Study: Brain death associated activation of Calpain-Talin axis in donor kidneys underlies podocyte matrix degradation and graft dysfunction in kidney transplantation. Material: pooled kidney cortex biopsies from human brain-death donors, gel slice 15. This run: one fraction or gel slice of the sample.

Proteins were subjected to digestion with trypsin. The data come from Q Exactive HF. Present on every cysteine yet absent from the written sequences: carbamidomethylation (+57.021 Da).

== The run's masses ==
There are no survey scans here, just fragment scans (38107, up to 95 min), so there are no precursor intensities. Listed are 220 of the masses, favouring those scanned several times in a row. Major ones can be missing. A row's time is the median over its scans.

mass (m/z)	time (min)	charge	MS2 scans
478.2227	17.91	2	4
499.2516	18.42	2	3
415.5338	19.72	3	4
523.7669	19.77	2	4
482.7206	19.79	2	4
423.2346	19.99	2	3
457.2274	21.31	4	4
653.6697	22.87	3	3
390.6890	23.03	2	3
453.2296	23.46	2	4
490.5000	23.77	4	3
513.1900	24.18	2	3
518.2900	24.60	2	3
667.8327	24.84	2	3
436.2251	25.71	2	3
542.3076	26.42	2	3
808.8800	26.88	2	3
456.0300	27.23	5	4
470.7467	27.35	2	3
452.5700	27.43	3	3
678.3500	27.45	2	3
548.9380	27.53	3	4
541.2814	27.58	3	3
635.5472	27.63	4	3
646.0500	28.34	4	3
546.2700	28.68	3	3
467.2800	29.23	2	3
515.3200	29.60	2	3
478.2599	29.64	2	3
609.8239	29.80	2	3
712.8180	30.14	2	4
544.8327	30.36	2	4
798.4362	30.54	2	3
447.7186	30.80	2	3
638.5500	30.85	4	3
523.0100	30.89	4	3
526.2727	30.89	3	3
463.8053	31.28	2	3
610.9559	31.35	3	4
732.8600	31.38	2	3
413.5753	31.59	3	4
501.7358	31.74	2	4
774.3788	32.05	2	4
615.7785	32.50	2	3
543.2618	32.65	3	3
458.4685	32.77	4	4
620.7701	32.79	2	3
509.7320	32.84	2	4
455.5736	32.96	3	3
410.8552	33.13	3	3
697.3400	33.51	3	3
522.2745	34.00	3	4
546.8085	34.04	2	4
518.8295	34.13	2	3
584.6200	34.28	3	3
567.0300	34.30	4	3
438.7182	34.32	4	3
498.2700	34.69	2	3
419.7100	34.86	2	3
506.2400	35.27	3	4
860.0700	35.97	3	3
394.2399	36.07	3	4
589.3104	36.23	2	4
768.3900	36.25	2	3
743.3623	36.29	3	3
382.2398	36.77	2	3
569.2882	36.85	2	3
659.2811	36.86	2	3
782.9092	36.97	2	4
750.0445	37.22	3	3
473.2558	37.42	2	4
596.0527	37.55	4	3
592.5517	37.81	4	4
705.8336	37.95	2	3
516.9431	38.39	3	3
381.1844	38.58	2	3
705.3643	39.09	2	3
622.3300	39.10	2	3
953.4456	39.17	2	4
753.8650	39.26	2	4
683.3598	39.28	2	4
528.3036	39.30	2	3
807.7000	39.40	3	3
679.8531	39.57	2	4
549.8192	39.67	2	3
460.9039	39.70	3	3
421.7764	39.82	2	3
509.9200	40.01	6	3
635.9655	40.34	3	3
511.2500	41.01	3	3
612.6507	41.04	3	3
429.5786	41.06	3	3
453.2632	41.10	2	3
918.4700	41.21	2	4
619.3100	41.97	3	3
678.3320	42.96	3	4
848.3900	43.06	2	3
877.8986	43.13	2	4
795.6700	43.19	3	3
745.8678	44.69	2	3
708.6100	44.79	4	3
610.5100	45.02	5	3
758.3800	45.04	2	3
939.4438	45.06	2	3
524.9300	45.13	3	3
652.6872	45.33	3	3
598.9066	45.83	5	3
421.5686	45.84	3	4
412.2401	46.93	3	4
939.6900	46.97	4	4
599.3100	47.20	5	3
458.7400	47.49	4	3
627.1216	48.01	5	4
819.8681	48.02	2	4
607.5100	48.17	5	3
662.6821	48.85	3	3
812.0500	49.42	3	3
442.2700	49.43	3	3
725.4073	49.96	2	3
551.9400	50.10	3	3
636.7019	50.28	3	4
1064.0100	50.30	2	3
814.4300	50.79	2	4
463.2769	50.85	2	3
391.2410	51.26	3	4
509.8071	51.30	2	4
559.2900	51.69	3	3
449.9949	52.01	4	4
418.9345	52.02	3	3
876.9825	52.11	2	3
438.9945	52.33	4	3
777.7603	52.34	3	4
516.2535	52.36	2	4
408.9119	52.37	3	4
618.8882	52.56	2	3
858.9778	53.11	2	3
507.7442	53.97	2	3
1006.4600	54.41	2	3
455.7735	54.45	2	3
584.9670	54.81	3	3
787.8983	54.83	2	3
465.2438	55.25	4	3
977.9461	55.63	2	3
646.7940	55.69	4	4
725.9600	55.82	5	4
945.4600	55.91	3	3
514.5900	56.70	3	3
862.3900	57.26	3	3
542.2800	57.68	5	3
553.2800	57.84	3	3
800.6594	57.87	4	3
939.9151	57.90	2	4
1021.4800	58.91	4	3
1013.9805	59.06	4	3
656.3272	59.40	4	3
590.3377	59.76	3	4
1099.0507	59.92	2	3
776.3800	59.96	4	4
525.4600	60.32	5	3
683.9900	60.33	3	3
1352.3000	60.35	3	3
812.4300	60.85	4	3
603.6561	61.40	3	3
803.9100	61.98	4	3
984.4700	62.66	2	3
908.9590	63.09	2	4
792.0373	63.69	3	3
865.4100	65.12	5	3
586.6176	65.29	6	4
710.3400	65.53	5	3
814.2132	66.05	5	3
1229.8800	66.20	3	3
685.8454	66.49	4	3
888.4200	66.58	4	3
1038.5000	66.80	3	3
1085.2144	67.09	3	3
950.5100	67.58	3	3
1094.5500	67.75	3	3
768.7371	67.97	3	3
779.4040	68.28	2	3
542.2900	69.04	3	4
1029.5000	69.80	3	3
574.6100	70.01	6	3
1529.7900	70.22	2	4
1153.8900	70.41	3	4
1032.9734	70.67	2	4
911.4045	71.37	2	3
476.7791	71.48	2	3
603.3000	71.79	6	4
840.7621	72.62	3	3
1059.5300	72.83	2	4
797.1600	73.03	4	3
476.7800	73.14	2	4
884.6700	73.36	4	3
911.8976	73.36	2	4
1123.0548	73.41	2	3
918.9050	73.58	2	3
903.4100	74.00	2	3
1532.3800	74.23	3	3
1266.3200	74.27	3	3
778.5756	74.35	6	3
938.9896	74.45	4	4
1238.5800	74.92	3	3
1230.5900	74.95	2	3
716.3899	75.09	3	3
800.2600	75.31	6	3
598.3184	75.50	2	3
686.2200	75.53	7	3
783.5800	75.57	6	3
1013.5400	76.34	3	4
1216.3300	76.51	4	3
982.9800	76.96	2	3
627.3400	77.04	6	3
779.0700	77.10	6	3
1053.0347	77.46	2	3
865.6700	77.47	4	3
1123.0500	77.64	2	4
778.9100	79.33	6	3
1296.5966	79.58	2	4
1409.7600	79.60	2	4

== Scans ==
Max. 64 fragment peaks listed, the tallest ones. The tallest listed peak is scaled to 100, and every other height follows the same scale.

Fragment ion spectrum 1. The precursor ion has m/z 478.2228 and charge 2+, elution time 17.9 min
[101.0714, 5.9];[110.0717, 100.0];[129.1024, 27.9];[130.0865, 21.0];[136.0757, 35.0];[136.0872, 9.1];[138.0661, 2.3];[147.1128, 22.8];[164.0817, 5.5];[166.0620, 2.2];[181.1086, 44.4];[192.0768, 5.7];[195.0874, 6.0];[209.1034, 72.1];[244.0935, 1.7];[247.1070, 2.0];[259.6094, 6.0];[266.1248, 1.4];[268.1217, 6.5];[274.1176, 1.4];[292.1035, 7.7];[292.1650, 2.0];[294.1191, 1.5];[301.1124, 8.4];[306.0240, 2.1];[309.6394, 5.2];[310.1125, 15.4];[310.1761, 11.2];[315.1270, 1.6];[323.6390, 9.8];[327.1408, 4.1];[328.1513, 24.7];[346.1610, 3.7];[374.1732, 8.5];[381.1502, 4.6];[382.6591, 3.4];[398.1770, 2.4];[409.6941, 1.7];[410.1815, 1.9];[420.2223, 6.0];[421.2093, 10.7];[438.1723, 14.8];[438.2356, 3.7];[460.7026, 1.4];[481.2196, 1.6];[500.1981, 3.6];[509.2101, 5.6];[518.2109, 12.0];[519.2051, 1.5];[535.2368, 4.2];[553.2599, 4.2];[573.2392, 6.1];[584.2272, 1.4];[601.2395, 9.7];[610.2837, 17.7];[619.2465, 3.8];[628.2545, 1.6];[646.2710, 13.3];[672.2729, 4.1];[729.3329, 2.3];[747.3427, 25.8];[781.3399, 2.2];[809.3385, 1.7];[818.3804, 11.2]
ID: HAHGDQYK
Confidence: very high
From: Isocitrate dehydrogenase [NADP], mitochondrial (IDH2, P48735)
Explained peaks:
[101.0714, 5.9] imm. Q;[110.0717, 100.0] imm. H;[129.1024, 27.9] y1-H2O;[130.0865, 21.0] y1-NH3;[136.0757, 35.0] imm. Y;[136.0872, 9.1] unassigned;[138.0661, 2.3] unassigned;[147.1128, 22.8] y1;[164.0817, 5.5] unassigned;[166.0620, 2.2] unassigned;[181.1086, 44.4] a2;[192.0768, 5.7] unassigned;[195.0874, 6.0] internal HG;[209.1034, 72.1] b2;[244.0935, 1.7] internal DQ;[247.1070, 2.0] unassigned;[259.6094, 6.0] b5++;[266.1248, 1.4] internal AHG;[268.1217, 6.5] unassigned;[274.1176, 1.4] unassigned;[292.1035, 7.7] unassigned;[292.1650, 2.0] y2-H2O;[294.1191, 1.5] unassigned;[301.1124, 8.4] internal GDQ;[306.0240, 2.1] unassigned;[309.6394, 5.2] unassigned;[310.1125, 15.4] internal HGD;[310.1761, 11.2] y2;[315.1270, 1.6] b6-NH3++;[323.6390, 9.8] b6++;[327.1408, 4.1] unassigned;[328.1513, 24.7] b3-H2O;[346.1610, 3.7] b3;[374.1732, 8.5] y6++;[381.1502, 4.6] internal AHGD;[382.6591, 3.4] unassigned;[398.1770, 2.4] unassigned;[409.6941, 1.7] y7++;[410.1815, 1.9] unassigned;[420.2223, 6.0] y3-H2O;[421.2093, 10.7] y3-NH3;[438.1723, 14.8] internal HGDQ;[438.2356, 3.7] y3;[460.7026, 1.4] unassigned;[481.2196, 1.6] unassigned;[500.1981, 3.6] b5-H2O;[509.2101, 5.6] unassigned;[518.2109, 12.0] b5;[519.2051, 1.5] unassigned;[535.2368, 4.2] unassigned;[553.2599, 4.2] y4;[573.2392, 6.1] unassigned;[584.2272, 1.4] unassigned;[601.2395, 9.7] unassigned;[610.2837, 17.7] y5;[619.2465, 3.8] unassigned;[628.2545, 1.6] b6-H2O;[646.2710, 13.3] b6;[672.2729, 4.1] unassigned;[729.3329, 2.3] y6-H2O;[747.3427, 25.8] y6;[781.3399, 2.2] a7;[809.3385, 1.7] b7;[818.3804, 11.2] y7

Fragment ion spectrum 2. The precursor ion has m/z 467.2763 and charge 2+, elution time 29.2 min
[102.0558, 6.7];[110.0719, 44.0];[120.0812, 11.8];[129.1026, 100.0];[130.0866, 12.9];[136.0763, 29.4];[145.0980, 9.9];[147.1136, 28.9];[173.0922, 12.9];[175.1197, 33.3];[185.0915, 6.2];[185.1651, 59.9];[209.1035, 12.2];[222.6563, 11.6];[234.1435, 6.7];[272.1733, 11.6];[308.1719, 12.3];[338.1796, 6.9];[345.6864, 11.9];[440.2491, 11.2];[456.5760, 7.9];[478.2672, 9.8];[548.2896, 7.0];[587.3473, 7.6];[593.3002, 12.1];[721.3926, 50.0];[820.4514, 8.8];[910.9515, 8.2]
ID: IVKDLMSK
Confidence: very high
From: Phosphoglycerate kinase 1 (PGK1, P00558)
Explained peaks:
[102.0558, 6.7] unassigned;[110.0719, 44.0] unassigned;[120.0812, 11.8] unassigned;[129.1026, 100.0] y1-H2O;[130.0866, 12.9] y1-NH3;[136.0763, 29.4] unassigned;[145.0980, 9.9] unassigned;[147.1136, 28.9] y1;[173.0922, 12.9] unassigned;[175.1197, 33.3] unassigned;[185.0915, 6.2] unassigned;[185.1651, 59.9] a2;[209.1035, 12.2] unassigned;[222.6563, 11.6] unassigned;[234.1435, 6.7] y2;[272.1733, 11.6] unassigned;[308.1719, 12.3] unassigned;[338.1796, 6.9] unassigned;[345.6864, 11.9] unassigned;[440.2491, 11.2] unassigned;[456.5760, 7.9] unassigned;[478.2672, 9.8] y4;[548.2896, 7.0] unassigned;[587.3473, 7.6] unassigned;[593.3002, 12.1] y5;[721.3926, 50.0] y6;[820.4514, 8.8] y7;[910.9515, 8.2] unassigned

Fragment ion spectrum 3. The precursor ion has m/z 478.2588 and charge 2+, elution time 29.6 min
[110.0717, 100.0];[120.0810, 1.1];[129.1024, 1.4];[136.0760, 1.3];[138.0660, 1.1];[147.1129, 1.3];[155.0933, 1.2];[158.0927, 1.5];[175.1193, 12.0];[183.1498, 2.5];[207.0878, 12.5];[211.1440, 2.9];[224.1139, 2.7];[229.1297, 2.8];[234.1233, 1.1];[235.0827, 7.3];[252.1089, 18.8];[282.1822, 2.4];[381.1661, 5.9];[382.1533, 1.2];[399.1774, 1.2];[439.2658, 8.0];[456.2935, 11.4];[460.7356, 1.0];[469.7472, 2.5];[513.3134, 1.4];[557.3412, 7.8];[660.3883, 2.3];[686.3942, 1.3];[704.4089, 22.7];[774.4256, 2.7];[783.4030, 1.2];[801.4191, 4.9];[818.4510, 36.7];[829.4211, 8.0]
ID: HNFTPLAR
Confidence: very high
From: 3-ketoacyl-CoA thiolase, mitochondrial (ACAA2, P42765)
Explained peaks:
[110.0717, 100.0] imm. H;[120.0810, 1.1] imm. F;[129.1024, 1.4] unassigned;[136.0760, 1.3] unassigned;[138.0660, 1.1] unassigned;[147.1129, 1.3] unassigned;[155.0933, 1.2] unassigned;[158.0927, 1.5] y1-NH3;[175.1193, 12.0] y1;[183.1498, 2.5] internal PL-CO;[207.0878, 12.5] unassigned;[211.1440, 2.9] internal PL;[224.1139, 2.7] a2;[229.1297, 2.8] y2-NH3;[234.1233, 1.1] unassigned;[235.0827, 7.3] b2-NH3;[252.1089, 18.8] b2;[282.1822, 2.4] internal PLA;[381.1661, 5.9] b3-H2O;[382.1533, 1.2] b3-NH3;[399.1774, 1.2] b3;[439.2658, 8.0] y4-NH3;[456.2935, 11.4] y4;[460.7356, 1.0] unassigned;[469.7472, 2.5] p-NH3++;[513.3134, 1.4] unassigned;[557.3412, 7.8] y5;[660.3883, 2.3] unassigned;[686.3942, 1.3] y6-H2O;[704.4089, 22.7] y6;[774.4256, 2.7] unassigned;[783.4030, 1.2] unassigned;[801.4191, 4.9] y7-NH3;[818.4510, 36.7] y7;[829.4211, 8.0] unassigned

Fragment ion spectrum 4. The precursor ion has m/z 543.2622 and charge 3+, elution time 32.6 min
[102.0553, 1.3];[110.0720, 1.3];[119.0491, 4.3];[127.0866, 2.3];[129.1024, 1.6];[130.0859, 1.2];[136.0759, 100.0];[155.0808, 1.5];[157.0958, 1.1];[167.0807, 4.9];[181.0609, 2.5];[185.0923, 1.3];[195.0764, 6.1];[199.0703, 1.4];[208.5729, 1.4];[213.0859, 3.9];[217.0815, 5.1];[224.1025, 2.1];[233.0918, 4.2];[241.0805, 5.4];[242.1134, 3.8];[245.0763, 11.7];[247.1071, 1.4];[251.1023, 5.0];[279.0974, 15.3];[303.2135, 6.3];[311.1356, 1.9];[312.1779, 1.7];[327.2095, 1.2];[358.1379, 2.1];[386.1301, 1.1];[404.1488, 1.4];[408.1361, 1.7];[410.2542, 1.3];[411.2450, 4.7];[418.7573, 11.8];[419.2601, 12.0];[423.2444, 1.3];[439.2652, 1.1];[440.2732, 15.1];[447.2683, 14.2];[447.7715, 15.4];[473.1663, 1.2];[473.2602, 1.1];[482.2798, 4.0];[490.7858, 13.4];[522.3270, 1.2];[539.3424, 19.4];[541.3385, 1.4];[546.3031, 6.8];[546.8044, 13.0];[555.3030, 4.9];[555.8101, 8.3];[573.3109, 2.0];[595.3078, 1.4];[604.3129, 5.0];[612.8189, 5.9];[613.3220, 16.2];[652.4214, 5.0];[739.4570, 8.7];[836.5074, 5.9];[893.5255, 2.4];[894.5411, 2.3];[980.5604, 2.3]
ID: (pyro)-QEYDESGPSIVHRK
Confidence: very high
From: Actin, cytoplasmic 1 (ACTB, P60709) (or a close relative)
Explained peaks:
[102.0553, 1.3] imm. E;[110.0720, 1.3] imm. H;[119.0491, 4.3] unassigned;[127.0866, 2.3] internal GP-CO;[129.1024, 1.6] y1-H2O;[130.0859, 1.2] y1-NH3;[136.0759, 100.0] imm. Y;[155.0808, 1.5] internal GP;[157.0958, 1.1] internal PS-CO;[167.0807, 4.9] internal PS-H2O;[181.0609, 2.5] unassigned;[185.0923, 1.3] internal PS;[195.0764, 6.1] unassigned;[199.0703, 1.4] internal ES-H2O;[208.5729, 1.4] unassigned;[213.0859, 3.9] a2;[217.0815, 5.1] internal ES;[224.1025, 2.1] internal SGP-H2O;[233.0918, 4.2] unassigned;[241.0805, 5.4] b2;[242.1134, 3.8] internal SGP;[245.0763, 11.7] internal DE;[247.1071, 1.4] unassigned;[251.1023, 5.0] internal YD-CO;[279.0974, 15.3] internal YD;[303.2135, 6.3] y2;[311.1356, 1.9] unassigned;[312.1779, 1.7] unassigned;[327.2095, 1.2] unassigned;[358.1379, 2.1] unassigned;[386.1301, 1.1] b3-H2O;[404.1488, 1.4] b3;[408.1361, 1.7] internal EYD;[410.2542, 1.3] unassigned;[411.2450, 4.7] unassigned;[418.7573, 11.8] y7++;[419.2601, 12.0] y7++ isotope;[423.2444, 1.3] y3-NH3;[439.2652, 1.1] unassigned;[440.2732, 15.1] y3;[447.2683, 14.2] y8++;[447.7715, 15.4] y8++ isotope;[473.1663, 1.2] unassigned;[473.2602, 1.1] unassigned;[482.2798, 4.0] y9-NH3++;[490.7858, 13.4] y9++;[522.3270, 1.2] unassigned;[539.3424, 19.4] y4;[541.3385, 1.4] unassigned;[546.3031, 6.8] y10-H2O++;[546.8044, 13.0] unassigned;[555.3030, 4.9] y10++;[555.8101, 8.3] unassigned;[573.3109, 2.0] unassigned;[595.3078, 1.4] unassigned;[604.3129, 5.0] y11-NH3++;[612.8189, 5.9] y11++;[613.3220, 16.2] unassigned;[652.4214, 5.0] y5;[739.4570, 8.7] y6;[836.5074, 5.9] y7;[893.5255, 2.4] y8;[894.5411, 2.3] unassigned;[980.5604, 2.3] y9

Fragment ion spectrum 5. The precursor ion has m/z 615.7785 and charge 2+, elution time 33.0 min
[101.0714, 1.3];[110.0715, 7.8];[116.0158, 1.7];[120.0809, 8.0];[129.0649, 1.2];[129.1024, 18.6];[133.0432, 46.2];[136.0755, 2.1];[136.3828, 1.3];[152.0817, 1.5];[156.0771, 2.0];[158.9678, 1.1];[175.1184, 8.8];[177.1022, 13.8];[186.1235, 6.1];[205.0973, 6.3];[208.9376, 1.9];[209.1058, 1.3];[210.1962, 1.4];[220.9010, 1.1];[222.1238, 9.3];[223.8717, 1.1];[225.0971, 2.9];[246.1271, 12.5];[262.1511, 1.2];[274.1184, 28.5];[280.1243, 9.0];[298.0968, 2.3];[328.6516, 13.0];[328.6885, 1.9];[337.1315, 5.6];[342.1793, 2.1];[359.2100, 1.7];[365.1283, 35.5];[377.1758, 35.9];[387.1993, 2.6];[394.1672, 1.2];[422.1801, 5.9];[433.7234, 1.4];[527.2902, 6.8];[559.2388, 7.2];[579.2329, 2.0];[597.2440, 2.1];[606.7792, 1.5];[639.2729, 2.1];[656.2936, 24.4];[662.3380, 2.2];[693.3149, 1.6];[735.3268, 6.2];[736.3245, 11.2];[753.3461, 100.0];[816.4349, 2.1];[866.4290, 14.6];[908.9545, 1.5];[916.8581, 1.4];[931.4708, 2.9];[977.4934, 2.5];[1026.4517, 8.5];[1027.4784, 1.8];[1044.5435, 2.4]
ID: GFCLPPHCSR
Confidence: very high
From: Creatine kinase B-type (CKB, P12277)
Explained peaks:
[101.0714, 1.3] unassigned;[110.0715, 7.8] imm. H;[116.0158, 1.7] unassigned;[120.0809, 8.0] imm. F;[129.0649, 1.2] unassigned;[129.1024, 18.6] unassigned;[133.0432, 46.2] imm. C(cam);[136.0755, 2.1] unassigned;[136.3828, 1.3] unassigned;[152.0817, 1.5] unassigned;[156.0771, 2.0] unassigned;[158.9678, 1.1] unassigned;[175.1184, 8.8] y1;[177.1022, 13.8] a2;[186.1235, 6.1] unassigned;[205.0973, 6.3] b2;[208.9376, 1.9] unassigned;[209.1058, 1.3] unassigned;[210.1962, 1.4] unassigned;[220.9010, 1.1] unassigned;[222.1238, 9.3] unassigned;[223.8717, 1.1] unassigned;[225.0971, 2.9] unassigned;[246.1271, 12.5] unassigned;[262.1511, 1.2] y2;[274.1184, 28.5] unassigned;[280.1243, 9.0] unassigned;[298.0968, 2.3] internal HC;[328.6516, 13.0] y5++;[328.6885, 1.9] unassigned;[337.1315, 5.6] a3;[342.1793, 2.1] unassigned;[359.2100, 1.7] unassigned;[365.1283, 35.5] b3;[377.1758, 35.9] y6++;[387.1993, 2.6] unassigned;[394.1672, 1.2] unassigned;[422.1801, 5.9] y3;[433.7234, 1.4] y7++;[527.2902, 6.8] unassigned;[559.2388, 7.2] y4;[579.2329, 2.0] internal PPHCS;[597.2440, 2.1] unassigned;[606.7792, 1.5] p-H2O++;[639.2729, 2.1] y5-NH3;[656.2936, 24.4] y5;[662.3380, 2.2] unassigned;[693.3149, 1.6] unassigned;[735.3268, 6.2] y6-H2O;[736.3245, 11.2] y6-NH3;[753.3461, 100.0] y6;[816.4349, 2.1] unassigned;[866.4290, 14.6] y7;[908.9545, 1.5] unassigned;[916.8581, 1.4] unassigned;[931.4708, 2.9] unassigned;[977.4934, 2.5] unassigned;[1026.4517, 8.5] y8;[1027.4784, 1.8] unassigned;[1044.5435, 2.4] unassigned

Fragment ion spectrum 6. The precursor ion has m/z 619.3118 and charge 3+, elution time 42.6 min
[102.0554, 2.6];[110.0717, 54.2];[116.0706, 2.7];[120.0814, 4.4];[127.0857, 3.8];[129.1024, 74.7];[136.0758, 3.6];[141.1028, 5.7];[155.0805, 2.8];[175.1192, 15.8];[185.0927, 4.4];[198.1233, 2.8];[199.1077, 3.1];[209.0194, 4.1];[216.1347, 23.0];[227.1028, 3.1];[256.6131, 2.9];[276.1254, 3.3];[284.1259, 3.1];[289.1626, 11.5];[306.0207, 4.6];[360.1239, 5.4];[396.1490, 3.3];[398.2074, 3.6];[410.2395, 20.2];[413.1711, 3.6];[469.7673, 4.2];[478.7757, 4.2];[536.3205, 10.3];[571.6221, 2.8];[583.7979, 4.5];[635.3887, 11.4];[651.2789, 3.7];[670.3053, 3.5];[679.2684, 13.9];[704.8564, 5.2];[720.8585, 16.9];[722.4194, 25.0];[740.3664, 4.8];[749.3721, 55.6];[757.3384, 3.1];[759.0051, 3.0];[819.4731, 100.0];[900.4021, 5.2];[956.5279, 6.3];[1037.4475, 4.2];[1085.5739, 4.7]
ID: (ac)-TSKGPEEEHPSVTLFR
Confidence: very high
From: Aminoacylase-1 (ACY1, Q03154)
Explained peaks:
[102.0554, 2.6] imm. E;[110.0717, 54.2] imm. H;[116.0706, 2.7] a1;[120.0814, 4.4] imm. F;[127.0857, 3.8] internal GP-CO;[129.1024, 74.7] unassigned;[136.0758, 3.6] unassigned;[141.1028, 5.7] unassigned;[155.0805, 2.8] internal GP;[175.1192, 15.8] y1;[185.0927, 4.4] internal PS;[198.1233, 2.8] internal SK-H2O;[199.1077, 3.1] internal PE-CO;[209.0194, 4.1] unassigned;[216.1347, 23.0] internal SK;[227.1028, 3.1] internal PE;[256.6131, 2.9] unassigned;[276.1254, 3.3] unassigned;[284.1259, 3.1] internal GPE;[289.1626, 11.5] unassigned;[306.0207, 4.6] unassigned;[360.1239, 5.4] unassigned;[396.1490, 3.3] internal EEH;[398.2074, 3.6] b4-H2O;[410.2395, 20.2] y7++;[413.1711, 3.6] unassigned;[469.7673, 4.2] y8-H2O++;[478.7757, 4.2] y8++;[536.3205, 10.3] y4;[571.6221, 2.8] y15+++;[583.7979, 4.5] unassigned;[635.3887, 11.4] y5;[651.2789, 3.7] unassigned;[670.3053, 3.5] unassigned;[679.2684, 13.9] unassigned;[704.8564, 5.2] unassigned;[720.8585, 16.9] y12++;[722.4194, 25.0] y6;[740.3664, 4.8] y13-H2O++;[749.3721, 55.6] y13++;[757.3384, 3.1] unassigned;[759.0051, 3.0] unassigned;[819.4731, 100.0] y7;[900.4021, 5.2] b8;[956.5279, 6.3] y8;[1037.4475, 4.2] b9;[1085.5739, 4.7] y9

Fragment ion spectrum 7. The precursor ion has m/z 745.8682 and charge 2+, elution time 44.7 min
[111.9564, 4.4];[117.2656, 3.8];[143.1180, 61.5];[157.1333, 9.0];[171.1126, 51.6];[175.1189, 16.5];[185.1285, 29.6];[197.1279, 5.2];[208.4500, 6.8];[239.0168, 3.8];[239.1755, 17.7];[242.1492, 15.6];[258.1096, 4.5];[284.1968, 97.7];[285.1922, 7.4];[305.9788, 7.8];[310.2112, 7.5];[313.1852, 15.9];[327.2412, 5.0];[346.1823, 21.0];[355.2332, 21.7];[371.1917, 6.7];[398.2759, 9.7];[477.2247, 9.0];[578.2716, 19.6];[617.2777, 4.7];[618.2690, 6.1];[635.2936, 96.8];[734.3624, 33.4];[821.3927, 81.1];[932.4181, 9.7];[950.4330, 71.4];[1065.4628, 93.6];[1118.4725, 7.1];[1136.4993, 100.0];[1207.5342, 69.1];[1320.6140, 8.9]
ID: GILAADESVGTMGNR
Confidence: very high
From: Fructose-bisphosphate aldolase B (ALDOB, P05062)
Explained peaks:
[111.9564, 4.4] unassigned;[117.2656, 3.8] unassigned;[143.1180, 61.5] a2;[157.1333, 9.0] internal LA-CO;[171.1126, 51.6] b2;[175.1189, 16.5] y1;[185.1285, 29.6] internal LA;[197.1279, 5.2] unassigned;[208.4500, 6.8] unassigned;[239.0168, 3.8] unassigned;[239.1755, 17.7] unassigned;[242.1492, 15.6] unassigned;[258.1096, 4.5] internal AAD;[284.1968, 97.7] b3;[285.1922, 7.4] unassigned;[305.9788, 7.8] unassigned;[310.2112, 7.5] unassigned;[313.1852, 15.9] unassigned;[327.2412, 5.0] a4;[346.1823, 21.0] y3;[355.2332, 21.7] b4;[371.1917, 6.7] internal LAAD;[398.2759, 9.7] unassigned;[477.2247, 9.0] y4;[578.2716, 19.6] y5;[617.2777, 4.7] y6-H2O;[618.2690, 6.1] y6-NH3;[635.2936, 96.8] y6;[734.3624, 33.4] y7;[821.3927, 81.1] y8;[932.4181, 9.7] y9-H2O;[950.4330, 71.4] y9;[1065.4628, 93.6] y10;[1118.4725, 7.1] unassigned;[1136.4993, 100.0] y11;[1207.5342, 69.1] y12;[1320.6140, 8.9] y13

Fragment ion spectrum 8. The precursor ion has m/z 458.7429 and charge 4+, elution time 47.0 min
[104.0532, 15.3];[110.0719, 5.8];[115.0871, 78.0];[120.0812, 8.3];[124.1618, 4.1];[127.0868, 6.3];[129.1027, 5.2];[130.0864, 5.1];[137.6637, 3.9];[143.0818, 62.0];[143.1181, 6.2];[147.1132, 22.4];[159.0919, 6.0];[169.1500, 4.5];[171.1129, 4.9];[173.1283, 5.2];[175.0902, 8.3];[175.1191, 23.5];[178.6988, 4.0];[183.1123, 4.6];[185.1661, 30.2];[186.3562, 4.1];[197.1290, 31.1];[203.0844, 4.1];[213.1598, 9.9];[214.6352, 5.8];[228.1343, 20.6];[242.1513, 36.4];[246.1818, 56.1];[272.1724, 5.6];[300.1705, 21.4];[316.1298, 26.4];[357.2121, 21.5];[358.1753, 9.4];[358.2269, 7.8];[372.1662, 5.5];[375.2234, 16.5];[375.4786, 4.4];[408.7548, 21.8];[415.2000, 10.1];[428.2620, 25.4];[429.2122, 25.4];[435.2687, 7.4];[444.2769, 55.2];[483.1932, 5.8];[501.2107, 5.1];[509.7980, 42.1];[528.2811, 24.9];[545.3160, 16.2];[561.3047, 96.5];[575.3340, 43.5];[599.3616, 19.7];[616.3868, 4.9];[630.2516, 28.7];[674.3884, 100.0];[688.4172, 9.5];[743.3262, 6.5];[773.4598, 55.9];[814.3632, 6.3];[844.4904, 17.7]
ID: FSHEEIAMATVTALRR
Confidence: very high
From: Fructose-bisphosphate aldolase A (ALDOA, P04075)
Explained peaks:
[104.0532, 15.3] imm. M;[110.0719, 5.8] imm. H;[115.0871, 78.0] unassigned;[120.0812, 8.3] imm. F;[124.1618, 4.1] unassigned;[127.0868, 6.3] unassigned;[129.1027, 5.2] unassigned;[130.0864, 5.1] unassigned;[137.6637, 3.9] unassigned;[143.0818, 62.0] unassigned;[143.1181, 6.2] unassigned;[147.1132, 22.4] unassigned;[159.0919, 6.0] unassigned;[169.1500, 4.5] unassigned;[171.1129, 4.9] unassigned;[173.1283, 5.2] unassigned;[175.0902, 8.3] unassigned;[175.1191, 23.5] y1;[178.6988, 4.0] unassigned;[183.1123, 4.6] unassigned;[185.1661, 30.2] unassigned;[186.3562, 4.1] unassigned;[197.1290, 31.1] unassigned;[203.0844, 4.1] unassigned;[213.1598, 9.9] unassigned;[214.6352, 5.8] unassigned;[228.1343, 20.6] unassigned;[242.1513, 36.4] unassigned;[246.1818, 56.1] unassigned;[272.1724, 5.6] unassigned;[300.1705, 21.4] unassigned;[316.1298, 26.4] unassigned;[357.2121, 21.5] unassigned;[358.1753, 9.4] unassigned;[358.2269, 7.8] y6++;[372.1662, 5.5] b3;[375.2234, 16.5] unassigned;[375.4786, 4.4] unassigned;[408.7548, 21.8] y7++;[415.2000, 10.1] unassigned;[428.2620, 25.4] unassigned;[429.2122, 25.4] unassigned;[435.2687, 7.4] y8-H2O++;[444.2769, 55.2] y8++;[483.1932, 5.8] b4-H2O;[501.2107, 5.1] b4;[509.7980, 42.1] y9++;[528.2811, 24.9] unassigned;[545.3160, 16.2] y10++;[561.3047, 96.5] unassigned;[575.3340, 43.5] unassigned;[599.3616, 19.7] y5-NH3;[616.3868, 4.9] y5;[630.2516, 28.7] b5;[674.3884, 100.0] unassigned;[688.4172, 9.5] unassigned;[743.3262, 6.5] b6;[773.4598, 55.9] unassigned;[814.3632, 6.3] b7;[844.4904, 17.7] unassigned
Probably mixed in: AGVIFPVGR, charge 2, m/z 458.27; its peaks: 228.1343 [b3], 428.2620 [y4], 575.3340 [y5], 688.4172 [y6]

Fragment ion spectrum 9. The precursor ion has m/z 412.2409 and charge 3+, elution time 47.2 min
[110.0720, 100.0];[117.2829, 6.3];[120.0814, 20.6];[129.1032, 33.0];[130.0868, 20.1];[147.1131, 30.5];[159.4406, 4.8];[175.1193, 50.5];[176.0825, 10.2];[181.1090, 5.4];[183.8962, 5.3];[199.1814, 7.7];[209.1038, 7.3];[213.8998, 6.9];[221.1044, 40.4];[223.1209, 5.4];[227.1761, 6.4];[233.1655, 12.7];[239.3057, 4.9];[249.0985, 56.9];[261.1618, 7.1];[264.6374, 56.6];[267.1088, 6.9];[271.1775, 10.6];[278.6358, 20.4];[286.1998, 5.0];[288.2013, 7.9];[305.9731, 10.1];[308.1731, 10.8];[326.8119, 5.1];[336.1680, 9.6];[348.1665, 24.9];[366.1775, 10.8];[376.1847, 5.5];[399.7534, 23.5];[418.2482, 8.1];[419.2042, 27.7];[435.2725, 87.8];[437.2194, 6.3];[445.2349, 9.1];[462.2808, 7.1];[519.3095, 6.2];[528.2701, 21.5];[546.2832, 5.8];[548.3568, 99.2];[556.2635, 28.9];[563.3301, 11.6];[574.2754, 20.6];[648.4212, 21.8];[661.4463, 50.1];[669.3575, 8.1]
ID: EHVAHLLFLR
Confidence: very high
From: Alpha-1-acid glycoprotein 2 (ORM2, P19652)
Explained peaks:
[110.0720, 100.0] imm. H;[117.2829, 6.3] unassigned;[120.0814, 20.6] imm. F;[129.1032, 33.0] unassigned;[130.0868, 20.1] unassigned;[147.1131, 30.5] unassigned;[159.4406, 4.8] unassigned;[175.1193, 50.5] y1;[176.0825, 10.2] unassigned;[181.1090, 5.4] internal AH-CO;[183.8962, 5.3] unassigned;[199.1814, 7.7] internal LL-CO;[209.1038, 7.3] internal AH;[213.8998, 6.9] unassigned;[221.1044, 40.4] unassigned;[223.1209, 5.4] unassigned;[227.1761, 6.4] internal LL;[233.1655, 12.7] internal LF-CO;[239.3057, 4.9] unassigned;[249.0985, 56.9] b2-H2O;[261.1618, 7.1] internal LF;[264.6374, 56.6] unassigned;[267.1088, 6.9] b2;[271.1775, 10.6] y2-NH3;[278.6358, 20.4] b5-H2O++;[286.1998, 5.0] unassigned;[288.2013, 7.9] y2;[305.9731, 10.1] unassigned;[308.1731, 10.8] internal HVA;[326.8119, 5.1] unassigned;[336.1680, 9.6] unassigned;[348.1665, 24.9] b3-H2O;[366.1775, 10.8] b3;[376.1847, 5.5] unassigned;[399.7534, 23.5] y6++;[418.2482, 8.1] y3-NH3;[419.2042, 27.7] b4-H2O;[435.2725, 87.8] y3;[437.2194, 6.3] b4;[445.2349, 9.1] internal HVAH;[462.2808, 7.1] unassigned;[519.3095, 6.2] unassigned;[528.2701, 21.5] unassigned;[546.2832, 5.8] a5;[548.3568, 99.2] y4;[556.2635, 28.9] b5-H2O;[563.3301, 11.6] unassigned;[574.2754, 20.6] b5;[648.4212, 21.8] unassigned;[661.4463, 50.1] y5;[669.3575, 8.1] unassigned

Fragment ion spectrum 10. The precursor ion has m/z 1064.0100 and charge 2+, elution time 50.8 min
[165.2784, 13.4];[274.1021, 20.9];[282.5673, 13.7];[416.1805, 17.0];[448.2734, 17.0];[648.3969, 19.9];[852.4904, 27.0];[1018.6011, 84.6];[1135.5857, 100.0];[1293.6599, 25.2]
ID: AASADSTTEGTPADGFTVLSTK
Confidence: high
From: Core histone macro-H2A.1 (MACROH2A1, O75367)
Explained peaks:
[165.2784, 13.4] unassigned;[274.1021, 20.9] internal SAD;[282.5673, 13.7] unassigned;[416.1805, 17.0] b5;[448.2734, 17.0] y4;[648.3969, 19.9] y6;[852.4904, 27.0] y8;[1018.6011, 84.6] unassigned;[1135.5857, 100.0] y11;[1293.6599, 25.2] y13

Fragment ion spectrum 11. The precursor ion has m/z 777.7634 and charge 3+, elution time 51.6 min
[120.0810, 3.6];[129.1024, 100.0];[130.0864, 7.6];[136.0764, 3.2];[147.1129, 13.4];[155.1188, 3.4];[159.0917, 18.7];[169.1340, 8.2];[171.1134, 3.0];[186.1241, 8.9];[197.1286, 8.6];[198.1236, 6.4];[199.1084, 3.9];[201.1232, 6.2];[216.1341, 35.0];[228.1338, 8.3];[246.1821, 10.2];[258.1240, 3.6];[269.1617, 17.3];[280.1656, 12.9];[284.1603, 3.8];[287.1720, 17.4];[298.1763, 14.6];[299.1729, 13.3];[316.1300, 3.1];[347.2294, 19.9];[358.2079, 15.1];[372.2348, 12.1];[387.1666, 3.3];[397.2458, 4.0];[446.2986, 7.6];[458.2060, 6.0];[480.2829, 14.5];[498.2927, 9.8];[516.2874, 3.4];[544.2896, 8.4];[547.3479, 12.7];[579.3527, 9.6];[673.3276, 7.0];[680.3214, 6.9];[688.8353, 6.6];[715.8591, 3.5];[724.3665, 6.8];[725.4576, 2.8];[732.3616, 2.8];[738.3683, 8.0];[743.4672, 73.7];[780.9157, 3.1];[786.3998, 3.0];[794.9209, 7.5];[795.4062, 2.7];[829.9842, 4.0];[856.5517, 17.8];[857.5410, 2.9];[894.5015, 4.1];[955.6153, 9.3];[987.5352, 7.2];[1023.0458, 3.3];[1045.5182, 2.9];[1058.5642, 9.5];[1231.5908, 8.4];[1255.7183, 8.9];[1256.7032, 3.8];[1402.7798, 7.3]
ID: SKAAWEAGKFGNEVIPVTVTVK
Confidence: very high
From: Acetyl-CoA acetyltransferase, mitochondrial (ACAT1, P24752)
Explained peaks:
[120.0810, 3.6] imm. F;[129.1024, 100.0] y1-H2O;[130.0864, 7.6] y1-NH3;[136.0764, 3.2] unassigned;[147.1129, 13.4] y1;[155.1188, 3.4] unassigned;[159.0917, 18.7] imm. W;[169.1340, 8.2] internal PV-CO;[171.1134, 3.0] unassigned;[186.1241, 8.9] internal GK;[197.1286, 8.6] internal PV;[198.1236, 6.4] b2-H2O;[199.1084, 3.9] b2-NH3;[201.1232, 6.2] internal VT;[216.1341, 35.0] b2;[228.1338, 8.3] unassigned;[246.1821, 10.2] y2;[258.1240, 3.6] internal AW;[269.1617, 17.3] b3-H2O;[280.1656, 12.9] internal PVT-H2O;[284.1603, 3.8] unassigned;[287.1720, 17.4] b3;[298.1763, 14.6] internal PVT;[299.1729, 13.3] unassigned;[316.1300, 3.1] internal WE;[347.2294, 19.9] y3;[358.2079, 15.1] b4;[372.2348, 12.1] y7++;[387.1666, 3.3] internal AWE;[397.2458, 4.0] internal PVTV;[446.2986, 7.6] y4;[458.2060, 6.0] internal AAWE;[480.2829, 14.5] unassigned;[498.2927, 9.8] internal PVTVT;[516.2874, 3.4] unassigned;[544.2896, 8.4] b5;[547.3479, 12.7] y5;[579.3527, 9.6] unassigned;[673.3276, 7.0] b6;[680.3214, 6.9] b13-NH3++;[688.8353, 6.6] b13++;[715.8591, 3.5] unassigned;[724.3665, 6.8] unassigned;[725.4576, 2.8] y7-H2O;[732.3616, 2.8] unassigned;[738.3683, 8.0] b14++;[743.4672, 73.7] y7;[780.9157, 3.1] unassigned;[786.3998, 3.0] b15-NH3++;[794.9209, 7.5] b15++;[795.4062, 2.7] unassigned;[829.9842, 4.0] y16++;[856.5517, 17.8] y8;[857.5410, 2.9] unassigned;[894.5015, 4.1] y17++;[955.6153, 9.3] y9;[987.5352, 7.2] y18++;[1023.0458, 3.3] y19++;[1045.5182, 2.9] unassigned;[1058.5642, 9.5] y20++;[1231.5908, 8.4] unassigned;[1255.7183, 8.9] y12;[1256.7032, 3.8] unassigned;[1402.7798, 7.3] y13

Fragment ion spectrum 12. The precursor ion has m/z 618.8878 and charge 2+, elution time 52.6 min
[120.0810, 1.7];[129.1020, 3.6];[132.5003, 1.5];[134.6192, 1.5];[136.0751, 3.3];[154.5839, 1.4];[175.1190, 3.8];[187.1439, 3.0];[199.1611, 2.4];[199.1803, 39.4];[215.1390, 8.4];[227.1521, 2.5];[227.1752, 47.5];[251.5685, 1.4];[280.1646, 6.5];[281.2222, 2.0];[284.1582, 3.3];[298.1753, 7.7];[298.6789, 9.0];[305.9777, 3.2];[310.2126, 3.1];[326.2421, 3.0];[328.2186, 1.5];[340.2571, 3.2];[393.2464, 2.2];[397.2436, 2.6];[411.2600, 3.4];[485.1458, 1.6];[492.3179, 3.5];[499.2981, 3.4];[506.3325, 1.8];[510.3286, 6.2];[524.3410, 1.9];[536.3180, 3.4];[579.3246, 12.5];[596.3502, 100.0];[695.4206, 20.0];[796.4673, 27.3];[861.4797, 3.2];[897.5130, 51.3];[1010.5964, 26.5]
ID: ILITTVPPNLR
Confidence: very high
From: Interleukin enhancer-binding factor 2 (ILF2, Q12905)
Explained peaks:
[120.0810, 1.7] unassigned;[129.1020, 3.6] unassigned;[132.5003, 1.5] unassigned;[134.6192, 1.5] unassigned;[136.0751, 3.3] unassigned;[154.5839, 1.4] unassigned;[175.1190, 3.8] y1;[187.1439, 3.0] internal IT-CO;[199.1611, 2.4] unassigned;[199.1803, 39.4] a2;[215.1390, 8.4] internal IT;[227.1521, 2.5] unassigned;[227.1752, 47.5] b2;[251.5685, 1.4] unassigned;[280.1646, 6.5] internal TVP-H2O;[281.2222, 2.0] unassigned;[284.1582, 3.3] unassigned;[298.1753, 7.7] internal TVP;[298.6789, 9.0] y5++;[305.9777, 3.2] unassigned;[310.2126, 3.1] unassigned;[326.2421, 3.0] unassigned;[328.2186, 1.5] unassigned;[340.2571, 3.2] b3;[393.2464, 2.2] unassigned;[397.2436, 2.6] unassigned;[411.2600, 3.4] unassigned;[485.1458, 1.6] unassigned;[492.3179, 3.5] unassigned;[499.2981, 3.4] y4;[506.3325, 1.8] unassigned;[510.3286, 6.2] unassigned;[524.3410, 1.9] b5-H2O;[536.3180, 3.4] unassigned;[579.3246, 12.5] y5-NH3;[596.3502, 100.0] y5;[695.4206, 20.0] y6;[796.4673, 27.3] y7;[861.4797, 3.2] unassigned;[897.5130, 51.3] y8;[1010.5964, 26.5] y9

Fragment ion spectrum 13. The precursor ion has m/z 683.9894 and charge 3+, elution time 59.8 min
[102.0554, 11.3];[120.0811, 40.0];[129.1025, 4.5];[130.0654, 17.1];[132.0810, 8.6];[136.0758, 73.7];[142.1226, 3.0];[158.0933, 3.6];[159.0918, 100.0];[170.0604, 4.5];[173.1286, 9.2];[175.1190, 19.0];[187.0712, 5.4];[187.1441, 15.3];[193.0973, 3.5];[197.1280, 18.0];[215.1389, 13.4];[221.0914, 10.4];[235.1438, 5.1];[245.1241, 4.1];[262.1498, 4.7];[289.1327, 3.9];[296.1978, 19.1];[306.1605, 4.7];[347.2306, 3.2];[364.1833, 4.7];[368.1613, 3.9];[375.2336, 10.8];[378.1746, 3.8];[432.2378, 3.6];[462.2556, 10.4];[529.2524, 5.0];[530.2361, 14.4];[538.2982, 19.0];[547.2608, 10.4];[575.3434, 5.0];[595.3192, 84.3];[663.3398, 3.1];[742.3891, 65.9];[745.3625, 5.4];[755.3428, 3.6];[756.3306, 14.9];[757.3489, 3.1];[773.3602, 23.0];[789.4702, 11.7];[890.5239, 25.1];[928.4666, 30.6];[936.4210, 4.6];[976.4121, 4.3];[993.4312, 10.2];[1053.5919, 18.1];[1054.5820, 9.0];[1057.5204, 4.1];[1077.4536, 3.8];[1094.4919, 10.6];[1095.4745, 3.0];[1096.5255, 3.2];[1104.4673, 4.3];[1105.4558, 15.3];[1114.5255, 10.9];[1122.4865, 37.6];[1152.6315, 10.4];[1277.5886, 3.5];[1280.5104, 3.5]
ID: QFRDPEYGEWFGYLSR
Confidence: very high
From: N-acylglucosamine 2-epimerase (RENBP, P51606)
Explained peaks:
[102.0554, 11.3] imm. E;[120.0811, 40.0] imm. F;[129.1025, 4.5] unassigned;[130.0654, 17.1] unassigned;[132.0810, 8.6] unassigned;[136.0758, 73.7] imm. Y;[142.1226, 3.0] unassigned;[158.0933, 3.6] y1-NH3;[159.0918, 100.0] imm. W;[170.0604, 4.5] unassigned;[173.1286, 9.2] unassigned;[175.1190, 19.0] y1;[187.0712, 5.4] internal GE;[187.1441, 15.3] unassigned;[193.0973, 3.5] internal YG-CO;[197.1280, 18.0] unassigned;[215.1389, 13.4] unassigned;[221.0914, 10.4] internal YG;[235.1438, 5.1] unassigned;[245.1241, 4.1] y2-NH3;[262.1498, 4.7] y2;[289.1327, 3.9] unassigned;[296.1978, 19.1] unassigned;[306.1605, 4.7] unassigned;[347.2306, 3.2] unassigned;[364.1833, 4.7] internal YLS;[368.1613, 3.9] internal FGY;[375.2336, 10.8] y3;[378.1746, 3.8] b6-H2O++;[432.2378, 3.6] b3;[462.2556, 10.4] unassigned;[529.2524, 5.0] y8++;[530.2361, 14.4] b4-NH3;[538.2982, 19.0] y4;[547.2608, 10.4] b4;[575.3434, 5.0] unassigned;[595.3192, 84.3] y5;[663.3398, 3.1] unassigned;[742.3891, 65.9] y6;[745.3625, 5.4] a6;[755.3428, 3.6] b6-H2O;[756.3306, 14.9] b6-NH3;[757.3489, 3.1] unassigned;[773.3602, 23.0] b6;[789.4702, 11.7] unassigned;[890.5239, 25.1] unassigned;[928.4666, 30.6] y7;[936.4210, 4.6] b7;[976.4121, 4.3] b8-NH3;[993.4312, 10.2] b8;[1053.5919, 18.1] unassigned;[1054.5820, 9.0] unassigned;[1057.5204, 4.1] y8;[1077.4536, 3.8] unassigned;[1094.4919, 10.6] a9;[1095.4745, 3.0] unassigned;[1096.5255, 3.2] y9-H2O;[1104.4673, 4.3] b9-H2O;[1105.4558, 15.3] b9-NH3;[1114.5255, 10.9] y9;[1122.4865, 37.6] b9;[1152.6315, 10.4] unassigned;[1277.5886, 3.5] y10;[1280.5104, 3.5] unassigned
Probably mixed in: LTVYTTLIDVTK, charge 2, m/z 683.90; its peaks: 215.1389 [b2], 347.2306 [y3], 462.2556 [y4], 575.3434 [y5], 789.4702 [y7], 890.5239 [y8]

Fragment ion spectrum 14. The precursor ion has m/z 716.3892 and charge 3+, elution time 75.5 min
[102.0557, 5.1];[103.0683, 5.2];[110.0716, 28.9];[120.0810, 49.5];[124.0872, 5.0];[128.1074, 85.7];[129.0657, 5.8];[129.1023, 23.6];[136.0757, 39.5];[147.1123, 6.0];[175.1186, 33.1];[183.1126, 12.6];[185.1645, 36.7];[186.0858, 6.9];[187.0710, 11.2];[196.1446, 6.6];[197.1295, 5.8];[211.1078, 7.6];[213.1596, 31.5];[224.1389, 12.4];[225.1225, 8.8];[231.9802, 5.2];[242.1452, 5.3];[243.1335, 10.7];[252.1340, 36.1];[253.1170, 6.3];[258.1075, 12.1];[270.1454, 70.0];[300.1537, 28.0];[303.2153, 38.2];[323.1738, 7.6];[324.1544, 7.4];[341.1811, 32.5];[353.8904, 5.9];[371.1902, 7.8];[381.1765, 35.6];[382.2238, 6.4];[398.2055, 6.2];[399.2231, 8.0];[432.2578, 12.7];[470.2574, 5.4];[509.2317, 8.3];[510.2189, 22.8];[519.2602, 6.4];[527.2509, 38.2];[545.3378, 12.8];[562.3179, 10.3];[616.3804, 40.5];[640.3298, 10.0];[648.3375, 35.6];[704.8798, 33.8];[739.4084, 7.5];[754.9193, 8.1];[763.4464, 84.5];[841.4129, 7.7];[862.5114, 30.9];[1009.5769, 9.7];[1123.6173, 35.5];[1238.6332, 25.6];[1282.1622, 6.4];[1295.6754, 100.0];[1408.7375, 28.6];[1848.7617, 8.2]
ID: (ac)-LNAGEIVIGDGGFVFALEKR
Confidence: moderate
From: Betaine--homocysteine S-methyltransferase 1 (BHMT, Q93088), if the peptide is right
Explained peaks:
[102.0557, 5.1] imm. E;[103.0683, 5.2] unassigned;[110.0716, 28.9] unassigned;[120.0810, 49.5] imm. F;[124.0872, 5.0] unassigned;[128.1074, 85.7] a1;[129.0657, 5.8] internal AG;[129.1023, 23.6] unassigned;[136.0757, 39.5] unassigned;[147.1123, 6.0] unassigned;[175.1186, 33.1] y1;[183.1126, 12.6] unassigned;[185.1645, 36.7] internal IV-CO;[186.0858, 6.9] internal NA;[187.0710, 11.2] internal GE;[196.1446, 6.6] unassigned;[197.1295, 5.8] unassigned;[211.1078, 7.6] unassigned;[213.1596, 31.5] internal IV;[224.1389, 12.4] unassigned;[225.1225, 8.8] internal EI-H2O;[231.9802, 5.2] unassigned;[242.1452, 5.3] a2;[243.1335, 10.7] internal EI;[252.1340, 36.1] b2-H2O;[253.1170, 6.3] b2-NH3;[258.1075, 12.1] internal AGE;[270.1454, 70.0] b2;[300.1537, 28.0] internal GEI;[303.2153, 38.2] y2;[323.1738, 7.6] b3-H2O;[324.1544, 7.4] b3-NH3;[341.1811, 32.5] b3;[353.8904, 5.9] unassigned;[371.1902, 7.8] internal AGEI;[381.1765, 35.6] b4-NH3;[382.2238, 6.4] y6++;[398.2055, 6.2] b4;[399.2231, 8.0] internal GEIV;[432.2578, 12.7] y3;[470.2574, 5.4] unassigned;[509.2317, 8.3] b5-H2O;[510.2189, 22.8] b5-NH3;[519.2602, 6.4] unassigned;[527.2509, 38.2] b5;[545.3378, 12.8] y4;[562.3179, 10.3] y10++;[616.3804, 40.5] y5;[640.3298, 10.0] b6;[648.3375, 35.6] y12++;[704.8798, 33.8] y13++;[739.4084, 7.5] b7;[754.9193, 8.1] unassigned;[763.4464, 84.5] y6;[841.4129, 7.7] unassigned;[862.5114, 30.9] y7;[1009.5769, 9.7] y8;[1123.6173, 35.5] y10;[1238.6332, 25.6] y11;[1282.1622, 6.4] unassigned;[1295.6754, 100.0] y12;[1408.7375, 28.6] y13;[1848.7617, 8.2] unassigned

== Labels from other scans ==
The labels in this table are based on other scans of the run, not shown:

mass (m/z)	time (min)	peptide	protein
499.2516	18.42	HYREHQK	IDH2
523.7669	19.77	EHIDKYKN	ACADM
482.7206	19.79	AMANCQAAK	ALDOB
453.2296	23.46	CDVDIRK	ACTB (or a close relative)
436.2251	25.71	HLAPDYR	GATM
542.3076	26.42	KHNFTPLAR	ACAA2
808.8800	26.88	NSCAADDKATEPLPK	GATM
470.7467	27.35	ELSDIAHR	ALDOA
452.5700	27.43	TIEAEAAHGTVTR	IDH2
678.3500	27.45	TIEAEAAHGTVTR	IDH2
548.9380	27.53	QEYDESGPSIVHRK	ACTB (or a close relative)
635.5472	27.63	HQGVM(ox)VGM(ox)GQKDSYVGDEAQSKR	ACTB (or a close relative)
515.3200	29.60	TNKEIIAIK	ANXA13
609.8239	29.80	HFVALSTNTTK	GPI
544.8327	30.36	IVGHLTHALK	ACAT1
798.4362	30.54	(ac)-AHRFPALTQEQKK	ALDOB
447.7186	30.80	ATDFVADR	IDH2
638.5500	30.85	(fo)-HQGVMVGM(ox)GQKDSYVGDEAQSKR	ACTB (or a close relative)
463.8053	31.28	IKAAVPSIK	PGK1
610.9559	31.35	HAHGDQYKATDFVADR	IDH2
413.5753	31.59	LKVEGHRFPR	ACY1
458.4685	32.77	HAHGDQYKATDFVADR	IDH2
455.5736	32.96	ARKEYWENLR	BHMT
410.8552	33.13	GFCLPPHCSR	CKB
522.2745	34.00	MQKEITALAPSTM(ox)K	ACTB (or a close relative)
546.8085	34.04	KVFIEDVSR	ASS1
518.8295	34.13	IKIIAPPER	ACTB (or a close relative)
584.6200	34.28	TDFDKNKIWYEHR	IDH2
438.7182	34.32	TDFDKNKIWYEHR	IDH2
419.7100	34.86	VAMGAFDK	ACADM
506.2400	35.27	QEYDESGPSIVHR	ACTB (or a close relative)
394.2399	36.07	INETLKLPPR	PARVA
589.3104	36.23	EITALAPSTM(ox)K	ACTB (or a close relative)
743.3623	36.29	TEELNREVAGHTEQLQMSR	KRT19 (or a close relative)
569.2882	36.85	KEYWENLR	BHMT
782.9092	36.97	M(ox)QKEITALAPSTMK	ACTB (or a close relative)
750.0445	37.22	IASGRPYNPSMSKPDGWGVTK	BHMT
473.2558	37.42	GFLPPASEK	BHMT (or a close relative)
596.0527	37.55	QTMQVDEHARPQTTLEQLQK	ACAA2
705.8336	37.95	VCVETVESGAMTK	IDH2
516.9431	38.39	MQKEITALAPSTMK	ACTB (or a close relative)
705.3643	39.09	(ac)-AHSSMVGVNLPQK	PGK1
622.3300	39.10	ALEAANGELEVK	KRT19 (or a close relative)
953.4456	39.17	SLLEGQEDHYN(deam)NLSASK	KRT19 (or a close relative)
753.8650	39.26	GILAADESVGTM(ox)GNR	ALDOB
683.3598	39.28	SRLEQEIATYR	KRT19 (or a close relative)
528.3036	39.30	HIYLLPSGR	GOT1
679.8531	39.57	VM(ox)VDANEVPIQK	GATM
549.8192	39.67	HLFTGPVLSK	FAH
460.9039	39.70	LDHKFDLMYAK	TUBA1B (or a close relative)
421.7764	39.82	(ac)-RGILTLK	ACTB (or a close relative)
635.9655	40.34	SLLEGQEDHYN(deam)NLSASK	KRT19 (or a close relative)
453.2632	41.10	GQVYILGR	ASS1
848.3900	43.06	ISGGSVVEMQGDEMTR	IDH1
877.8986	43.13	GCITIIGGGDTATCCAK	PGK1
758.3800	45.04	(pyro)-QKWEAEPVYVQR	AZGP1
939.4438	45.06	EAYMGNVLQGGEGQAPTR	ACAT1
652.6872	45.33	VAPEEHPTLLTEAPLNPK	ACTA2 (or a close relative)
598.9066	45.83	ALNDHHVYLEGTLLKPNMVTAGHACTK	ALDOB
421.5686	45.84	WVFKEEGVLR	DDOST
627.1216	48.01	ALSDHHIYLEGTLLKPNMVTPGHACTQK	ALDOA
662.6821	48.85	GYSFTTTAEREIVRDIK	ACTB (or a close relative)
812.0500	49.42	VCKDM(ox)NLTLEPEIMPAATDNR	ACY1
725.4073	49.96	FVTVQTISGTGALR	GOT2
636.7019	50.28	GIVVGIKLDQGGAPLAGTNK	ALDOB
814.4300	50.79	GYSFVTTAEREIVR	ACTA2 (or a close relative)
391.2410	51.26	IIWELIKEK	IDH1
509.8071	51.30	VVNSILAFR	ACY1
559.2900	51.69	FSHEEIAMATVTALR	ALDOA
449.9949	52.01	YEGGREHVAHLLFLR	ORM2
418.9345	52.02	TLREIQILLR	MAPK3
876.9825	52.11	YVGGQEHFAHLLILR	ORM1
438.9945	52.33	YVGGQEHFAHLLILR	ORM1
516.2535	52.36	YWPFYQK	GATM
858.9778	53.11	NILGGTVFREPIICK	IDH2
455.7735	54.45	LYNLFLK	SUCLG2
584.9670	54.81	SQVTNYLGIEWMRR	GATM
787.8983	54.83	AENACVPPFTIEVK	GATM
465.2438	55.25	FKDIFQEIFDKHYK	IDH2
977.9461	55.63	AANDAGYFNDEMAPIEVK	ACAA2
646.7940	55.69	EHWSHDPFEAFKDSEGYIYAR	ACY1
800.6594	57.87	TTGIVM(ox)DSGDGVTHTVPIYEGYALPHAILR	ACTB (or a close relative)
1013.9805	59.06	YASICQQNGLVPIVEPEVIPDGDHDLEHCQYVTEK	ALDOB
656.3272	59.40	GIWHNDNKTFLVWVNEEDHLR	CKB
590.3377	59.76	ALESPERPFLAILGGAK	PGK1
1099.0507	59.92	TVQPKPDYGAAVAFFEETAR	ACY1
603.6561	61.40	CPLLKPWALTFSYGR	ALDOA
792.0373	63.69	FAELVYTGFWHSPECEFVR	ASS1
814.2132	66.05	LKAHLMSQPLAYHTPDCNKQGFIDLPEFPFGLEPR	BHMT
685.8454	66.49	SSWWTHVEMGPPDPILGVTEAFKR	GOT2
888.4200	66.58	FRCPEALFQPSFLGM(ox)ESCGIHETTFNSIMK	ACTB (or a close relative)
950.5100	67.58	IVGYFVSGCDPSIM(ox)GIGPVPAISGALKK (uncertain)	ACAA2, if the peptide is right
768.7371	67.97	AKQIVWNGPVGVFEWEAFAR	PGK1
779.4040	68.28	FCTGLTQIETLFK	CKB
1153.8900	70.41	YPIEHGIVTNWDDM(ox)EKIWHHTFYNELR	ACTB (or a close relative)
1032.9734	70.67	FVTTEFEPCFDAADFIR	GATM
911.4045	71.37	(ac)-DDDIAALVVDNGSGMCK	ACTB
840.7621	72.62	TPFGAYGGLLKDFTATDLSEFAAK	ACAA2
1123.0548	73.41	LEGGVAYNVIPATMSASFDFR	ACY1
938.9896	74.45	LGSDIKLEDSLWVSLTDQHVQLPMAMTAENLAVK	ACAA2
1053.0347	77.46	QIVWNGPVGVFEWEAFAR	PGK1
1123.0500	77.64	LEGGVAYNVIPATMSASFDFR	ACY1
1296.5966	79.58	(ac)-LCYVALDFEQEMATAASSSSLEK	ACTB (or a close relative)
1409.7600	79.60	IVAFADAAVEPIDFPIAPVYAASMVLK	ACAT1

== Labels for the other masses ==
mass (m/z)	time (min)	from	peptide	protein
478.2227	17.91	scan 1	HAHGDQYK	IDH2
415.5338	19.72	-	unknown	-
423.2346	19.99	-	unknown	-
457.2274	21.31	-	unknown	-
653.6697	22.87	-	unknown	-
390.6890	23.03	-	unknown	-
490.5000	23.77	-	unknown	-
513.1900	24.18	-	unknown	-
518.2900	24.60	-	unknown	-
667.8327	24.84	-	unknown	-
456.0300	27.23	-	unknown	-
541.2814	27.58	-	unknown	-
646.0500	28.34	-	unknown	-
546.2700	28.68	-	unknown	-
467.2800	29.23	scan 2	IVKDLMSK	PGK1
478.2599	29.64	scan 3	HNFTPLAR	ACAA2
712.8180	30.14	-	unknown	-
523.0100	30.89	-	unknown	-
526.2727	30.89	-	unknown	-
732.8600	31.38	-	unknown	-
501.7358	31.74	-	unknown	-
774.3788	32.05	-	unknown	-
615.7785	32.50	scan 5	GFCLPPHCSR	CKB
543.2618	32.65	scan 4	(pyro)-QEYDESGPSIVHRK	ACTB (or a close relative)
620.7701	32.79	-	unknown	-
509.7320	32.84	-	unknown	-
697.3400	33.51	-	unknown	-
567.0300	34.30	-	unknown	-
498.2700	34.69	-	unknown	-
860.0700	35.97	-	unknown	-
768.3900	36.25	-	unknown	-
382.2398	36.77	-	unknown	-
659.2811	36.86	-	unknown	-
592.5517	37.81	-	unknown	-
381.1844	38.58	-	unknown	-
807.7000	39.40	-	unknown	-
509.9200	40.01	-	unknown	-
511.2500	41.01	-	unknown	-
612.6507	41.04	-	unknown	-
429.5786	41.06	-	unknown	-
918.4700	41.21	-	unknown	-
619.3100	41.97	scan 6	(ac)-TSKGPEEEHPSVTLFR	ACY1
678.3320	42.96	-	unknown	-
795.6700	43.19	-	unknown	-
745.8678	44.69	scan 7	GILAADESVGTMGNR	ALDOB
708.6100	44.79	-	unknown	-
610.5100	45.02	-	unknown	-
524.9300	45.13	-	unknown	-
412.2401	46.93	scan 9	EHVAHLLFLR	ORM2
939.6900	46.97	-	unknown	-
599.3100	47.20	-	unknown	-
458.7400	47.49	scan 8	FSHEEIAMATVTALRR	ALDOA
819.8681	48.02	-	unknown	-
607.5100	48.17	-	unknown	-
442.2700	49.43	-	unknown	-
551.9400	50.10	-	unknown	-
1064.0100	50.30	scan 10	AASADSTTEGTPADGFTVLSTK	MACROH2A1
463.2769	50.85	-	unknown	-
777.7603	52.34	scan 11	SKAAWEAGKFGNEVIPVTVTVK	ACAT1
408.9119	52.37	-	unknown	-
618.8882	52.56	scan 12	ILITTVPPNLR	ILF2
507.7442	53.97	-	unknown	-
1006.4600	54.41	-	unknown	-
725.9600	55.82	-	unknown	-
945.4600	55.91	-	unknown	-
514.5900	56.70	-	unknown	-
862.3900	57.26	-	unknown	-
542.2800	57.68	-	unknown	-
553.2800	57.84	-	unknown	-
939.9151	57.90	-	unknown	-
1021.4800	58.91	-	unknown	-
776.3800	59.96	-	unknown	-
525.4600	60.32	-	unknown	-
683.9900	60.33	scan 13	QFRDPEYGEWFGYLSR	RENBP
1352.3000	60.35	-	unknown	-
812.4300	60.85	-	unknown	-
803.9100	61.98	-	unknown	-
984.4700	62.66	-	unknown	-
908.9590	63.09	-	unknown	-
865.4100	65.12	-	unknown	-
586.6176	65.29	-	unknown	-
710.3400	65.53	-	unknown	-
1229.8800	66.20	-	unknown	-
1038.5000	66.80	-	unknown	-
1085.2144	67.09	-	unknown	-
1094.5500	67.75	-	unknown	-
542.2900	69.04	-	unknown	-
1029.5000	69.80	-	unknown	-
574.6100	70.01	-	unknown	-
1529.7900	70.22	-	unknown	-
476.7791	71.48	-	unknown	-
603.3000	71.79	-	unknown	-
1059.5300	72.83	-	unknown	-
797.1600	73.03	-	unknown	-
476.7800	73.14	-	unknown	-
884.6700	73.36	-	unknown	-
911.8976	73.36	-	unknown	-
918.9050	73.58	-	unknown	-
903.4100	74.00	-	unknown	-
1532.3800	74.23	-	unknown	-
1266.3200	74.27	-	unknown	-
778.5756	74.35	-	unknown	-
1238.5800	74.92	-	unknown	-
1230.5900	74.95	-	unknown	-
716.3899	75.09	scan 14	(ac)-LNAGEIVIGDGGFVFALEKR (uncertain)	BHMT, if the peptide is right
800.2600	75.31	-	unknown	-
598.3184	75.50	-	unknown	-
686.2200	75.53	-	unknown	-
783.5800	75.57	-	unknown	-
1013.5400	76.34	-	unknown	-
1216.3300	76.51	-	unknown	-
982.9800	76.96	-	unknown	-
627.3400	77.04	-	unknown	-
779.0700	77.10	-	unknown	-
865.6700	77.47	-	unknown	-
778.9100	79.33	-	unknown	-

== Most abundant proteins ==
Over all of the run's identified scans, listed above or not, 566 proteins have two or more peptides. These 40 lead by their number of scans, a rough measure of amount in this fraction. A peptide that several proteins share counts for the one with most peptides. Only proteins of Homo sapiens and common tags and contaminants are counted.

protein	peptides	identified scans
Actin, cytoplasmic 1 (ACTB, P60709)	71	587
Fructose-bisphosphate aldolase B (ALDOB, P05062)	53	221
Phosphoglycerate kinase 1 (PGK1, P00558)	51	186
Glycine amidinotransferase, mitochondrial (GATM, P50440)	48	186
Acetyl-CoA acetyltransferase, mitochondrial (ACAT1, P24752)	50	172
Aminoacylase-1 (ACY1, Q03154)	38	172
Betaine--homocysteine S-methyltransferase 1 (BHMT, Q93088)	39	171
3-ketoacyl-CoA thiolase, mitochondrial (ACAA2, P42765)	43	151
Isocitrate dehydrogenase [NADP], mitochondrial (IDH2, P48735)	46	148
Aspartate aminotransferase, mitochondrial (GOT2, P00505)	38	117
Keratin, type I cytoskeletal 19 (KRT19, P08727)	45	115
Argininosuccinate synthase (ASS1, P00966)	52	109
Fructose-bisphosphate aldolase A (ALDOA, P04075)	36	91
Creatine kinase B-type (CKB, P12277)	30	83
Succinate--CoA ligase [GDP-forming] subunit beta, mitochondrial (SUCLG2, Q96I99)	41	79
Medium-chain specific acyl-CoA dehydrogenase, mitochondrial (ACADM, P11310)	36	79
Aspartate aminotransferase, cytoplasmic (GOT1, P17174)	37	72
Pyruvate dehydrogenase E1 component subunit alpha, somatic form, mitochondrial (PDHA1, P08559)	41	67
Isocitrate dehydrogenase [NADP] cytoplasmic (IDH1, O75874)	34	58
Adenosylhomocysteinase (AHCY, P23526)	33	58
Cytochrome b-c1 complex subunit 2, mitochondrial (UQCRC2, P22695)	25	55
All-trans-retinol dehydrogenase [NAD(+)] ADH1B (ADH1B, P00325)	27	53
Succinate--CoA ligase [ADP-forming] subunit beta, mitochondrial (SUCLA2, Q9P2R7)	36	52
Fumarylacetoacetase (FAH, P16930)	22	50
3-ketoacyl-CoA thiolase, peroxisomal (ACAA1, P09110)	25	49
Actin, aortic smooth muscle (ACTA2, P62736) (or a close relative)	17	48
Gamma-butyrobetaine dioxygenase (BBOX1, O75936)	29	46
Short/branched chain specific acyl-CoA dehydrogenase, mitochondrial (ACADSB, P45954)	27	46
Enoyl-CoA delta isomerase 2 (ECI2, O75521)	30	44
Acyl-coenzyme A thioesterase 2, mitochondrial (ACOT2, P49753)	30	44
Eukaryotic initiation factor 4A-I (EIF4A1, P60842)	29	44
Alpha-2-macroglobulin receptor-associated protein (LRPAP1, P30533)	32	43
Keratin, type I cytoskeletal 18 (KRT18, P05783)	30	42
Actin-related protein 2 (ACTR2, P61160)	26	42
11-beta-hydroxysteroid dehydrogenase type 2 (HSD11B2, P80365)	22	41
2',3'-cyclic-nucleotide 3'-phosphodiesterase (CNP, P09543)	29	40
Haptoglobin (HP, P00738)	20	40
ATP synthase F(1) complex subunit alpha, mitochondrial (ATP5F1A, P25705)	30	39
Isovaleryl-CoA dehydrogenase, mitochondrial (IVD, P26440)	23	39
Glyceraldehyde-3-phosphate dehydrogenase (GAPDH, P04406)	18	39